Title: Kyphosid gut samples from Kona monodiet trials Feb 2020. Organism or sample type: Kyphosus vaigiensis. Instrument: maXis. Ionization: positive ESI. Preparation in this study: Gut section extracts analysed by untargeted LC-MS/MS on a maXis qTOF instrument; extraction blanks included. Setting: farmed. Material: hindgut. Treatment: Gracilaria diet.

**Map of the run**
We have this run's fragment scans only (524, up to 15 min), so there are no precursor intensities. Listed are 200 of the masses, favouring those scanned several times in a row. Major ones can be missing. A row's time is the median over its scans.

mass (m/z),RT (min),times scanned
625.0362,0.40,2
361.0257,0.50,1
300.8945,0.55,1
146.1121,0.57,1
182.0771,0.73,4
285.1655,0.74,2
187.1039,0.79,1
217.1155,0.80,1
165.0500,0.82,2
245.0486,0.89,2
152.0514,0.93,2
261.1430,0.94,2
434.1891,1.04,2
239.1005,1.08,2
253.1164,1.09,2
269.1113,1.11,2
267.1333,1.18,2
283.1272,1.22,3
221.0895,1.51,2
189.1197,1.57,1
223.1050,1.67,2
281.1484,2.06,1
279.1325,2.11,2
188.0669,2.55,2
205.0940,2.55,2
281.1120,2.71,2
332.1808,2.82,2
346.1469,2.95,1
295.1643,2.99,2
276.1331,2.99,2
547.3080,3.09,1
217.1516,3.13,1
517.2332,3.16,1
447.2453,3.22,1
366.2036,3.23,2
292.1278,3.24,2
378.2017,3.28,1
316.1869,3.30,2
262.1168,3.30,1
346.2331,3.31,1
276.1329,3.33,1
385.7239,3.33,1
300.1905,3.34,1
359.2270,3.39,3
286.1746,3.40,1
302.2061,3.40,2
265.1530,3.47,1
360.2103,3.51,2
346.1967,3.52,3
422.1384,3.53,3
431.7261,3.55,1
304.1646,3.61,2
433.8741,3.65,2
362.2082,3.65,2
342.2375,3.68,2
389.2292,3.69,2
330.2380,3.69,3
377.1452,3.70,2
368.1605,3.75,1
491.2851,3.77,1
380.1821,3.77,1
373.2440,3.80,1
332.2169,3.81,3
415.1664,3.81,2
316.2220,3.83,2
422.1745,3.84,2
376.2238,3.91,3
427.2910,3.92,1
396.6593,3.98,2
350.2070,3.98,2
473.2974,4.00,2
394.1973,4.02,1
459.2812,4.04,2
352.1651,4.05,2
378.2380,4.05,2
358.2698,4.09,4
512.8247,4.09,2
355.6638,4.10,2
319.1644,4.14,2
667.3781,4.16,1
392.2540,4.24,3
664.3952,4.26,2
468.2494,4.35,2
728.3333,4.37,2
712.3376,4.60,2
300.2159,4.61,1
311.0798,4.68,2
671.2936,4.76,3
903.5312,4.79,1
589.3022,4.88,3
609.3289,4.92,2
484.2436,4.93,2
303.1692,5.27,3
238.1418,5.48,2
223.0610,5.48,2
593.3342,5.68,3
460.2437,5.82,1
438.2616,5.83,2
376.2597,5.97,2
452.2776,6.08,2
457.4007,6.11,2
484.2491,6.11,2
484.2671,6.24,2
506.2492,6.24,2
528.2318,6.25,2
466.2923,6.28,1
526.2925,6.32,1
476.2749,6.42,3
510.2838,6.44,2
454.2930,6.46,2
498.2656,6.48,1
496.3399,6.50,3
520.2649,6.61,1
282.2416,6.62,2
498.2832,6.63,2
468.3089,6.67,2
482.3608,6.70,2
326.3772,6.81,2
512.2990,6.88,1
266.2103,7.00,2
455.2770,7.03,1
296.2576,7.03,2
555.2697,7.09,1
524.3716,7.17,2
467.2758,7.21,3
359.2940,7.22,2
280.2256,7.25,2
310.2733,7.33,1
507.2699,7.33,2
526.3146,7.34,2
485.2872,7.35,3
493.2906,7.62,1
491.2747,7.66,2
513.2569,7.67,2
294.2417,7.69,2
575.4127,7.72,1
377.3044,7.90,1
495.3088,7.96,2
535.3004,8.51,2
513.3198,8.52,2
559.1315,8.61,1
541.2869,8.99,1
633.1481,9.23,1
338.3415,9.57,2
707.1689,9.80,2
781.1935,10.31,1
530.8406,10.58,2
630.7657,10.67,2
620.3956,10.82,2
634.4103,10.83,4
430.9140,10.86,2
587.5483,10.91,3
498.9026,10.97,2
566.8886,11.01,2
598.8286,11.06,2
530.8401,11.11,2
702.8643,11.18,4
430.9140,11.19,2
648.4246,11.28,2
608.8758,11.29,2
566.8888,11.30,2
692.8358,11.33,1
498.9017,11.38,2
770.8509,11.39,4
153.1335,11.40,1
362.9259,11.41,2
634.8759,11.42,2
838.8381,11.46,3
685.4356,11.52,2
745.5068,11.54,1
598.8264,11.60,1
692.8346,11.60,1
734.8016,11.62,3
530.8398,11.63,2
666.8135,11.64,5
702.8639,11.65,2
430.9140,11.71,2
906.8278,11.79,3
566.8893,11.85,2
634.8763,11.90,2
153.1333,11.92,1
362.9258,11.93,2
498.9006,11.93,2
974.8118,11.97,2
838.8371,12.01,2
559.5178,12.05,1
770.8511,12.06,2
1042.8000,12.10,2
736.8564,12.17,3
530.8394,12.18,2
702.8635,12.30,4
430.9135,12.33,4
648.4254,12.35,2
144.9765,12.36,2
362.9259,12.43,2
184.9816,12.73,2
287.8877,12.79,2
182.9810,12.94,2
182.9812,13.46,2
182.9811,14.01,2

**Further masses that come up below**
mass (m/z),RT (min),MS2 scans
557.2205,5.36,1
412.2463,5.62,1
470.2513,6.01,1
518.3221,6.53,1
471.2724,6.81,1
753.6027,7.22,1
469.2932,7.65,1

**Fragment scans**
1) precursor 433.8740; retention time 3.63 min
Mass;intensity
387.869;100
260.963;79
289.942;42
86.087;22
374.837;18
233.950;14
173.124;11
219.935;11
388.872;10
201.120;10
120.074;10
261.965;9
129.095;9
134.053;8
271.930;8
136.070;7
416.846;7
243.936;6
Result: [M+H]+ of C9H9I2NO3. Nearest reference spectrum 3,5-diiodo-l-tyrosine, NC(Cc1cc(I)c(O)c(I)c1)C(=O)O; the fit is partial, so an isomer is as likely. Belongs to Organic acids and derivatives > Carboxylic acids and derivatives.

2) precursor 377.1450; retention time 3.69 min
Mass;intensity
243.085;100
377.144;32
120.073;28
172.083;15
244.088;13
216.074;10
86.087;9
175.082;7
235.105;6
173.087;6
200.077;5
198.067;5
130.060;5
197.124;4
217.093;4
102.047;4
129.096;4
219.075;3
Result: [M+H]+ of C17H20N4O6; best candidate, uncertain: Riboflavin, Cc1cc2nc3c(=O)[nH]c(=O)nc-3n(CC(O)C(O)C(O)CO)c2cc1C. A better scan would help confirm this.
Peak assignments:
- 377.144 C17H21N4O6+ (precursor)
- 243.085 C9H13N3O5+•
- 198.067 C11H8N3O+ loss of C6H13NO5
Ranked candidates for C17H20N4O6 [M+H]+:
- Riboflavin, Cc1cc2nc3c(=O)[nH]c(=O)nc-3n(CC(O)C(O)C(O)CO)c2cc1C (0.58)
- something else (0.42)

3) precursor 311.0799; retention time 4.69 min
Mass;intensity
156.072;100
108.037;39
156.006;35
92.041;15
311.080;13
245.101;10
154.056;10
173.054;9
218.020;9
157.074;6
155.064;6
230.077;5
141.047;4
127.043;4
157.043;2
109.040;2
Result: Likely Sulfadimethoxine, COc1cc(NS(=O)(=O)c2ccc(N)cc2)nc(OC)n1 or a close isomer (C12H14N4O4S, [M+H]+).
Peak assignments:
- 311.080 C12H15N4O4S+ (precursor)
- 155.064 C7H11N2S+ loss of C5H4N2O4
Ranked candidates for C12H14N4O4S [M+H]+:
- Sulfadimethoxine, COc1cc(NS(=O)(=O)c2ccc(N)cc2)nc(OC)n1 (0.24)
- Sulfadoxine, COc1ncnc(NS(=O)(=O)c2ccc(N)cc2)c1OC (0.11)
- sulphamoprine, COc1cc(OC)nc(NS(=O)(=O)c2ccc(N)cc2)n1 (0.03)
- something else (0.62)

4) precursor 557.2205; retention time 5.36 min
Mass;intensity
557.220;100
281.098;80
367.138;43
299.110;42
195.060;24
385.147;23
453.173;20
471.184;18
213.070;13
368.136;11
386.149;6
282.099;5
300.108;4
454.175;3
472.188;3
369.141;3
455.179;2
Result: [M+Na]+ of C24H38O13, probably CC(O)CC(=O)OC(C)CC(=O)OC(C)CC(=O)OC(C)CC(=O)OC(C)CC(=O)OC(C)CC(=O)O. Class: Carboxylic acids and derivatives.
Peak assignments:
- 557.220 C24H38NaO13+ (precursor)
- 385.147 C16H26NaO9+ loss of C8H12O4
- 299.110 C12H20NaO7+
- 281.098 C12H18NaO6+
- 213.070 C17H9+
Ranked candidates for C24H38O13 [M+Na]+:
- CC(O)CC(=O)OC(C)CC(=O)OC(C)CC(=O)OC(C)CC(=O)OC(C)CC(=O)OC(C)CC(=O)O (0.79)
- something else (0.21)

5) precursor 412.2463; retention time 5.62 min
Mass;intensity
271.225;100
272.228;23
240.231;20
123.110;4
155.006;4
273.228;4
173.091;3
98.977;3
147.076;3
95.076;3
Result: lysophosphatidylethanolamine; LPE 13:0; C18H38NO7P; [M+H]+.
Peak assignments:
- 271.225 C16H31O3+ loss of C2H8NO4P

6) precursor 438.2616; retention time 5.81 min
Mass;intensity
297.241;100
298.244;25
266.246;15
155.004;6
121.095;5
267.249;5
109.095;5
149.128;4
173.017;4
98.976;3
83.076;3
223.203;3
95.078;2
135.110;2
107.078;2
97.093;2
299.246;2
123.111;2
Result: [M+H]+ of LPE 15:1, C20H40NO7P (rule-based lipid annotation).
Peak assignments:
- 297.241 C18H33O3+ loss of C2H8NO4P

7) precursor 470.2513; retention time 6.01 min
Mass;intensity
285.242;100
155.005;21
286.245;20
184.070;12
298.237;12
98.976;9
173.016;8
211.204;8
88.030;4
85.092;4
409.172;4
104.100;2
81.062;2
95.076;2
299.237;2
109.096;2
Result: A weak lead: LPC 12:1;O2, C20H40NO9P, [M+H]+. This spectrum alone may not be enough to confirm it.
Peak assignments:
- 298.237 C17H32NO3+ loss of C3H9O6P
- 285.242 C17H33O3+ loss of C3H8NO6P

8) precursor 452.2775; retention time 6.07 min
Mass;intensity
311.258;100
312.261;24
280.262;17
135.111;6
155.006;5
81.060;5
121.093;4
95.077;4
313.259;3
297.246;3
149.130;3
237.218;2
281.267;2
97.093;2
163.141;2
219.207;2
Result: LPE 16:1, C21H42NO7P, [M+H]+; lysophosphatidylethanolamine by its class-specific fragments.
Peak assignments:
- 311.258 C19H35O3+ loss of C2H8NO4P

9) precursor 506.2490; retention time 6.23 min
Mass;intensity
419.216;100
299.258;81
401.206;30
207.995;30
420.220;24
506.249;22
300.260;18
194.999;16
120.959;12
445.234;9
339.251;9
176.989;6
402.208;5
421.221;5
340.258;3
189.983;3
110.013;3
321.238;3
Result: A weak lead: LPS 15:0, C21H42NO9P, [M+Na]+.
Peak assignments:
- 506.249 C21H42NNaO9P+ (precursor)
- 445.234 C20H39NaO7P+ loss of CH3NO2
- 419.216 C18H37NaO7P+ loss of C3H5NO2
- 401.206 C18H35NaO6P+ loss of C3H7NO3
- 299.258 C18H35O3+

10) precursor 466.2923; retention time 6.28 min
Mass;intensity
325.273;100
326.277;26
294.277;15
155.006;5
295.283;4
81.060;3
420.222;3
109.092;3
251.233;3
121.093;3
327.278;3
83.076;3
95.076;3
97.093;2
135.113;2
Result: LPE 17:1, C22H44NO7P, [M+H]+; lysophosphatidylethanolamine by its class-specific fragments.
Peak assignments:
- 325.273 C20H37O3+ loss of C2H8NO4P

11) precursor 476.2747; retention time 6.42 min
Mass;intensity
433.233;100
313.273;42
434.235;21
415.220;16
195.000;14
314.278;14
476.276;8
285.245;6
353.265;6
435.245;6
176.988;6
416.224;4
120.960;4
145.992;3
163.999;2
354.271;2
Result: [M+Na]+ of C21H44NO7P. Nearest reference: LPE 16:0; the fit is partial. The spectrum gives chain length, not branching or attachment site. Compound class: lysophosphatidylethanolamine.
Peak assignments:
- 476.276 C21H44NNaO7P+ (precursor)
- 433.233 C19H39NaO7P+ loss of C2H5N
- 415.220 C19H37NaO6P+ loss of C2H7NO
- 353.265 C19H38NaO4+ loss of C2H6NO3P
- 313.273 C19H37O3+ loss of C2H7NNaO4P

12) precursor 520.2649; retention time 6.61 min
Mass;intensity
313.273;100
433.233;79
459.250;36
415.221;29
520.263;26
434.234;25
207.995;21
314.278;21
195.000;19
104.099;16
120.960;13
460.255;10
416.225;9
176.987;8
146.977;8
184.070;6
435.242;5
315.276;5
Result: A weak lead: LPS 16:0, C22H44NO9P, [M+Na]+.
Peak assignments:
- 520.263 C22H44NNaO9P+ (precursor)
- 459.250 C21H41NaO7P+ loss of CH3NO2
- 415.221 C19H37NaO6P+ loss of C3H7NO3
- 313.273 C19H37O3+

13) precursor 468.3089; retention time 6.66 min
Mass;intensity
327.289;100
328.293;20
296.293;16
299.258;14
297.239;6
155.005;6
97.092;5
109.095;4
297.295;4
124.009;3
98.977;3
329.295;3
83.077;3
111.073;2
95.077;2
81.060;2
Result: Fragments are those of a lysophosphatidylethanolamine. Mass fits LPE 17:0, C22H46NO7P, as [M+H]+.
Peak assignments:
- 327.289 C20H39O3+ loss of C2H8NO4P
- 299.258 C18H35O3+ loss of C4H12NO4P

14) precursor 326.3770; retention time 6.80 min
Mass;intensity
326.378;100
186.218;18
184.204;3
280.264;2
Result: Likely Didecyl-dimethylammonium, CCCCCCCCCC[N+](C)(C)CCCCCCCCCC or a close isomer (C22H48N, [M]+).

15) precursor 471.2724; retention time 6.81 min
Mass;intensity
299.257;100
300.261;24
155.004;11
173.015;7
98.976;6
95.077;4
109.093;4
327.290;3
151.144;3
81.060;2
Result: Likely the lipid LPG 15:0 (C21H43O9P, [M+H]+). This ion alone may not settle the call.
Peak assignments:
- 299.257 C18H35O3+ loss of C3H9O6P

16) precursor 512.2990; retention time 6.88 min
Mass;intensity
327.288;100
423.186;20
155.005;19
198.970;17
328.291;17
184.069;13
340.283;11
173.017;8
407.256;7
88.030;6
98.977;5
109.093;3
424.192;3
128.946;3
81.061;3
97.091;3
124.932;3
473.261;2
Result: A weak lead: LPS 17:0, C23H46NO9P, [M+H]+.
Peak assignments:
- 407.256 C20H40O6P+ loss of C3H7NO3
- 340.283 C20H38NO3+ loss of C3H9O6P
- 327.288 C20H39O3+ loss of C3H8NO6P

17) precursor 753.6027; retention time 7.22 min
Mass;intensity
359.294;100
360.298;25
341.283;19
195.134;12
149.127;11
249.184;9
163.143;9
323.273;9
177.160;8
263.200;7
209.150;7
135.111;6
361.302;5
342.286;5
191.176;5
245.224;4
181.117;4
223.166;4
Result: Level 2: Lithocholic acid | C24H40O3 | [2M+H]+ | CC(CCC(=O)O)C1CCC2C3CCC4CC(O)CCC4(C)C3CCC12C No standard was run, so an isomer is possible. Class: Steroids and steroid derivatives.
Peak assignments:
- 359.294 C24H39O2+
- 341.283 C24H37O+
- 323.273 C24H35+
- 263.200 C17H27O2+

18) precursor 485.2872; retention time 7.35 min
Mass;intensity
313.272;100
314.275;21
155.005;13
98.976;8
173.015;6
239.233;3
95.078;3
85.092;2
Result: C22H45O9P, [M+H]+: LPG 16:0 or an isomer (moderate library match). Class: lysophosphatidylglycerol.
Peak assignments:
- 313.272 C19H37O3+ loss of C3H9O6P

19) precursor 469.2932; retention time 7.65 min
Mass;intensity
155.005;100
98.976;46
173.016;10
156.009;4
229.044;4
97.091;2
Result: A weak lead: LPG O-16:1, C22H45O8P, [M+H]+. This ion alone may not settle the call.

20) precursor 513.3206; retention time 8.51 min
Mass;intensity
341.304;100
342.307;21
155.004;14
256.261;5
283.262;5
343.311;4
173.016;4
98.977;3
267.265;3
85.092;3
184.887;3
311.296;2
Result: Likely the lipid LPG 18:0 (C24H49O9P, [M+H]+).
Peak assignments:
- 341.304 C21H41O3+ loss of C3H9O6P
- 283.262 C18H35O2+

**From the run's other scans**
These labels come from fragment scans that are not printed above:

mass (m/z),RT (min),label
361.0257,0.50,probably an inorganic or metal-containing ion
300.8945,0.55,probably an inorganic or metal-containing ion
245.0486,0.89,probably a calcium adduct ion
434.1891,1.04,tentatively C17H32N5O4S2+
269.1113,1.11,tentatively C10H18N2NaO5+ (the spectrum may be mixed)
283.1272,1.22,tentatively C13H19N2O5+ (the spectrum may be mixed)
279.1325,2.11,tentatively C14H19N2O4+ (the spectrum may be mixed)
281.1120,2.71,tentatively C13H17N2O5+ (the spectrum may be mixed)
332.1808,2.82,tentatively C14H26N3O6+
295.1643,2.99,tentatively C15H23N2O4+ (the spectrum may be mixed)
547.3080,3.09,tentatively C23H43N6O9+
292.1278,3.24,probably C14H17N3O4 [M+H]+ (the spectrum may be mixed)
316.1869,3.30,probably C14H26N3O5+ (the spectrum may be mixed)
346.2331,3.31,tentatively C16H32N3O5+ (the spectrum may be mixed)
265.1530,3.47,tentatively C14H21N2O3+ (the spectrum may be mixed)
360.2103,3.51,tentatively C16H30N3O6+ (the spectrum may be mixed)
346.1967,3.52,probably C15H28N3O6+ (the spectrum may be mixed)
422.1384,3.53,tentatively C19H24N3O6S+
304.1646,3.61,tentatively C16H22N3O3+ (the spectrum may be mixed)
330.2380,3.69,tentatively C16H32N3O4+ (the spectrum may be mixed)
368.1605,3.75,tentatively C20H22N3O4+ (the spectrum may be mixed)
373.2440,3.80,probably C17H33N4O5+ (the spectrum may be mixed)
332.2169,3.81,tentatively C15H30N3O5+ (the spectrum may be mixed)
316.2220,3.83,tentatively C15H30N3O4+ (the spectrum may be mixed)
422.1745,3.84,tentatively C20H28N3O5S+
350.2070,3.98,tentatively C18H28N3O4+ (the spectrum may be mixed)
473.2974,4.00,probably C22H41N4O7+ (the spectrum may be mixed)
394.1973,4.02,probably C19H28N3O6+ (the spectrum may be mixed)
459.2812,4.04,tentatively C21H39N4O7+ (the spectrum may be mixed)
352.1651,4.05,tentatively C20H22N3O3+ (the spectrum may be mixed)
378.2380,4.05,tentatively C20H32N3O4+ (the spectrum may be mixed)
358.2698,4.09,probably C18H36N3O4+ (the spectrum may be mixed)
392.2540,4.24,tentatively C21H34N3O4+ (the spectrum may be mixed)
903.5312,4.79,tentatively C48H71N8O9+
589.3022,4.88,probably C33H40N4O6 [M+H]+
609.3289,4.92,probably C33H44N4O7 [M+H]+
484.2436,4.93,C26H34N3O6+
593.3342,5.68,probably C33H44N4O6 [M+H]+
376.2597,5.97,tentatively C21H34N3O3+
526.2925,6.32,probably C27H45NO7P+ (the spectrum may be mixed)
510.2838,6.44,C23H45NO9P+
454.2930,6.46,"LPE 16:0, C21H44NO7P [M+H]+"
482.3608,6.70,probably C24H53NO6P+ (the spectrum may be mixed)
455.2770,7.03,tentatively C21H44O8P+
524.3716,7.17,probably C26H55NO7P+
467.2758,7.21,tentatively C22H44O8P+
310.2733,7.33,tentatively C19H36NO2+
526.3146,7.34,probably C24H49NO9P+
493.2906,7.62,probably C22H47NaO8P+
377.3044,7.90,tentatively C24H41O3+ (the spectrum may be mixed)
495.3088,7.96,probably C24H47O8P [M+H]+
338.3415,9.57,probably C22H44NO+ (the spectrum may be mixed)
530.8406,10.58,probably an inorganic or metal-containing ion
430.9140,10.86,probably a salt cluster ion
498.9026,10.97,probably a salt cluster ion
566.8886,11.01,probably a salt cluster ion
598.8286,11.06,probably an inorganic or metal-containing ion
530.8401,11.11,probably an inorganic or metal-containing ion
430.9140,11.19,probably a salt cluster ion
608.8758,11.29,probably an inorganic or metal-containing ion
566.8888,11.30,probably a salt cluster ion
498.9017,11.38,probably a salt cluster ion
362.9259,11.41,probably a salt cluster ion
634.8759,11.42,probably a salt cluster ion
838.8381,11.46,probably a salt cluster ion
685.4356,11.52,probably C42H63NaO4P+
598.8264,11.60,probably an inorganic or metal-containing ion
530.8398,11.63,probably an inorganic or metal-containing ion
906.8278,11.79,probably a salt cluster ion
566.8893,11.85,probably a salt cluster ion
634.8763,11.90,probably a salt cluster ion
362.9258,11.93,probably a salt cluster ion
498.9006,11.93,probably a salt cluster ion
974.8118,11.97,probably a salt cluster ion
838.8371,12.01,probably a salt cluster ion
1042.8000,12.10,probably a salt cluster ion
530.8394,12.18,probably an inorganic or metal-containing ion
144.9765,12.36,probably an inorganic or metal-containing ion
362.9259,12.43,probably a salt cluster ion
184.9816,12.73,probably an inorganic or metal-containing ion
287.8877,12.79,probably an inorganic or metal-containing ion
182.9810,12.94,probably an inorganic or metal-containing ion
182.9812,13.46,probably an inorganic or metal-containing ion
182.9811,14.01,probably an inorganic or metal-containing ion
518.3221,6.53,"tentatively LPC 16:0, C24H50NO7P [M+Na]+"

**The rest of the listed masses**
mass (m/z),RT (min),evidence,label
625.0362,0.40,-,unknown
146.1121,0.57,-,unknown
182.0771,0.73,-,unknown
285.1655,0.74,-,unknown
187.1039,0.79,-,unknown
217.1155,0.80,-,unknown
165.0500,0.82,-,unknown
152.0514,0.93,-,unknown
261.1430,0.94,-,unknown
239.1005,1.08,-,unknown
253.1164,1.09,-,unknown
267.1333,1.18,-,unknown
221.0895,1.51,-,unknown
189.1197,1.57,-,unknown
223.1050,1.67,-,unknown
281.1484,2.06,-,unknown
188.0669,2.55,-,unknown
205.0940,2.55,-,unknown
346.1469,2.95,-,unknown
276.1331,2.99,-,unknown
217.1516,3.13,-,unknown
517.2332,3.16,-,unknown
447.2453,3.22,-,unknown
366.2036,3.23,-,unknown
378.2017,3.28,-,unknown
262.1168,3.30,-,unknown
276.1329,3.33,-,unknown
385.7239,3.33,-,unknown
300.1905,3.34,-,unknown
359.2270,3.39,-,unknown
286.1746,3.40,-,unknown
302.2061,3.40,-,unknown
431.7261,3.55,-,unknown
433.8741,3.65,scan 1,"tentatively 3,5-diiodo-l-tyrosine or an isomer, C9H9I2NO3 [M+H]+"
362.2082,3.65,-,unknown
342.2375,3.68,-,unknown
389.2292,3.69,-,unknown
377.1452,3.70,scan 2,"tentatively Riboflavin, C17H20N4O6 [M+H]+"
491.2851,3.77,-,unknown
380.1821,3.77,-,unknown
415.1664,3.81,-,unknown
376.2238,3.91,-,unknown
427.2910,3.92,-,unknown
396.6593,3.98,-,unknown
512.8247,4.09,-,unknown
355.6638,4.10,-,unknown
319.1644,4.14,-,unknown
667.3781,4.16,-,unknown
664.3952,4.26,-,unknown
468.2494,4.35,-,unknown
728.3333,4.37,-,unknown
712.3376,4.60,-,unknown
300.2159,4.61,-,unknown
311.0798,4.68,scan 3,"likely Sulfadimethoxine or an isomer, C12H14N4O4S [M+H]+, often an added standard"
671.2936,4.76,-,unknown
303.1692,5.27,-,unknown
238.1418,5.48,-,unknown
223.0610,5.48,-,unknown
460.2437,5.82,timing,probably [M+Na]+ of the molecule that gives 438.2616 (LPE 15:1)
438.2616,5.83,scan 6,"LPE 15:1, C20H40NO7P [M+H]+"
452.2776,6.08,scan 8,"LPE 16:1, C21H42NO7P [M+H]+"
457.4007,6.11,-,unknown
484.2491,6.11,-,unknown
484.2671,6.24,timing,probably [M+H]+ of the molecule that gives 506.2492 (tentatively LPS 15:0)
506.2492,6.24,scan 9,"tentatively LPS 15:0, C21H42NO9P [M+Na]+"
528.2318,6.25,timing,probably [M+2Na-H]+ of the molecule that gives 506.2492 (tentatively LPS 15:0)
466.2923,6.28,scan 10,"LPE 17:1, C22H44NO7P [M+H]+"
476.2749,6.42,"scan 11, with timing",probably [M+Na]+ of the molecule that gives 454.2930 (LPE 16:0)
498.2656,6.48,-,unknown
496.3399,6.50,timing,probably [M+H]+ of the molecule that gives 518.3221 (tentatively LPC 16:0)
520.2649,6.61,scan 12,"tentatively LPS 16:0, C22H44NO9P [M+Na]+"
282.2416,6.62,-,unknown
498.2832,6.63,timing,probably [M+H]+ of the molecule that gives 520.2649 (tentatively LPS 16:0)
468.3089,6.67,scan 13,"LPE 17:0, C22H46NO7P [M+H]+"
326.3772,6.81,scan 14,"likely Didecyl-dimethylammonium or an isomer, C22H48N [M]+, usually a lab contaminant"
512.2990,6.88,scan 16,"tentatively LPS 17:0, C23H46NO9P [M+H]+"
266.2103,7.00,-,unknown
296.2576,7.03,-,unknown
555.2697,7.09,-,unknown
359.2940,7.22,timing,probably [M+H-H2O]+ of the molecule that gives 753.6027 (putatively Lithocholic acid)
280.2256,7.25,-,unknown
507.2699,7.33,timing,probably [M+Na]+ of the molecule that gives 485.2872 (tentatively LPG 16:0 or an isomer)
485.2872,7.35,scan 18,"tentatively LPG 16:0 or an isomer, C22H45O9P [M+H]+"
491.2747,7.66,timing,probably [M+Na]+ of the molecule that gives 469.2932 (tentatively LPG O-16:1)
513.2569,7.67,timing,probably [M+2Na-H]+ of the molecule that gives 469.2932 (tentatively LPG O-16:1)
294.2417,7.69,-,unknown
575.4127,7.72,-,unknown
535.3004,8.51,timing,probably [M+Na]+ of the molecule that gives 513.3198 (likely LPG 18:0)
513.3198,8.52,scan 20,"likely LPG 18:0, C24H49O9P [M+H]+"
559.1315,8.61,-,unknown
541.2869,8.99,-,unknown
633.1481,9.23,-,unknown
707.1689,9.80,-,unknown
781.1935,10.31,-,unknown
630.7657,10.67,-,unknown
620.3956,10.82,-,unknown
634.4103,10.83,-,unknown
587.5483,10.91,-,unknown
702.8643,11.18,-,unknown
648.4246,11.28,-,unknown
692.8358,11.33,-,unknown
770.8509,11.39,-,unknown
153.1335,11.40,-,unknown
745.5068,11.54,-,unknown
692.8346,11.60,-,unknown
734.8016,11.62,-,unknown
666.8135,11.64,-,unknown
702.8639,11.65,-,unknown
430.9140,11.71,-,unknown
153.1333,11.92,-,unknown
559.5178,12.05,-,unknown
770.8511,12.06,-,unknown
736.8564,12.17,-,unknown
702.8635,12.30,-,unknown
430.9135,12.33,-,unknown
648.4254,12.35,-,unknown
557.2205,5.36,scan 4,"likely CC(O)CC(=O)OC(C)CC(=O)OC(C)CC(=O)OC(C)CC(=O)OC(C)CC(=O)OC(C)CC(=O)O, C24H38O13 [M+Na]+, usually a lab contaminant"
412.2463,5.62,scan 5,"LPE 13:0, C18H38NO7P [M+H]+"
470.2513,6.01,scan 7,"tentatively LPC 12:1;O2, C20H40NO9P [M+H]+"
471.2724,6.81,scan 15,"likely LPG 15:0, C21H43O9P [M+H]+"
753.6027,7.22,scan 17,"putatively Lithocholic acid, C24H40O3 [2M+H]+"
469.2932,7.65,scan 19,"tentatively LPG O-16:1, C22H45O8P [M+H]+"

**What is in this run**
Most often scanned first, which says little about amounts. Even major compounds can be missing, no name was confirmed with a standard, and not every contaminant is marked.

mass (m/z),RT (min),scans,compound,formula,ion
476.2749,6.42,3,LPE 16:0,C21H44NO7P,probably [M+Na]+
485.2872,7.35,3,tentatively LPG 16:0 or an isomer,C22H45O9P,[M+H]+
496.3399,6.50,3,tentatively LPC 16:0,C24H50NO7P,probably [M+H]+
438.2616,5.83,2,LPE 15:1,C20H40NO7P,[M+H]+
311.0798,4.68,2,"likely Sulfadimethoxine or an isomer, often an added standard",C12H14N4O4S,[M+H]+
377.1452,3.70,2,tentatively Riboflavin,C17H20N4O6,[M+H]+
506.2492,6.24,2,tentatively LPS 15:0,C21H42NO9P,[M+Na]+
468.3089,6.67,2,LPE 17:0,C22H46NO7P,[M+H]+
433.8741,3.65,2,"tentatively 3,5-diiodo-l-tyrosine or an isomer",C9H9I2NO3,[M+H]+
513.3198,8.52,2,likely LPG 18:0,C24H49O9P,[M+H]+
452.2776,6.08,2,LPE 16:1,C21H42NO7P,[M+H]+
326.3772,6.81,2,"likely Didecyl-dimethylammonium or an isomer, usually a lab contaminant",C22H48N,[M]+
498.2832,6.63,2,tentatively LPS 16:0,C22H44NO9P,probably [M+H]+
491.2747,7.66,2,tentatively LPG O-16:1,C22H45O8P,probably [M+Na]+
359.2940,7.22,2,putatively Lithocholic acid,C24H40O3,probably [M+H-H2O]+
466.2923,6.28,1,LPE 17:1,C22H44NO7P,[M+H]+
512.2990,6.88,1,tentatively LPS 17:0,C23H46NO9P,[M+H]+
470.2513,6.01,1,tentatively LPC 12:1;O2,C20H40NO9P,[M+H]+
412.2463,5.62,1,LPE 13:0,C18H38NO7P,[M+H]+
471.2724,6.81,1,likely LPG 15:0,C21H43O9P,[M+H]+
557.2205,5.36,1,"likely CC(O)CC(=O)OC(C)CC(=O)OC(C)CC(=O)OC(C)CC(=O)OC(C)CC(=O)OC(C)CC(=O)O, usually a lab contaminant",C24H38O13,[M+Na]+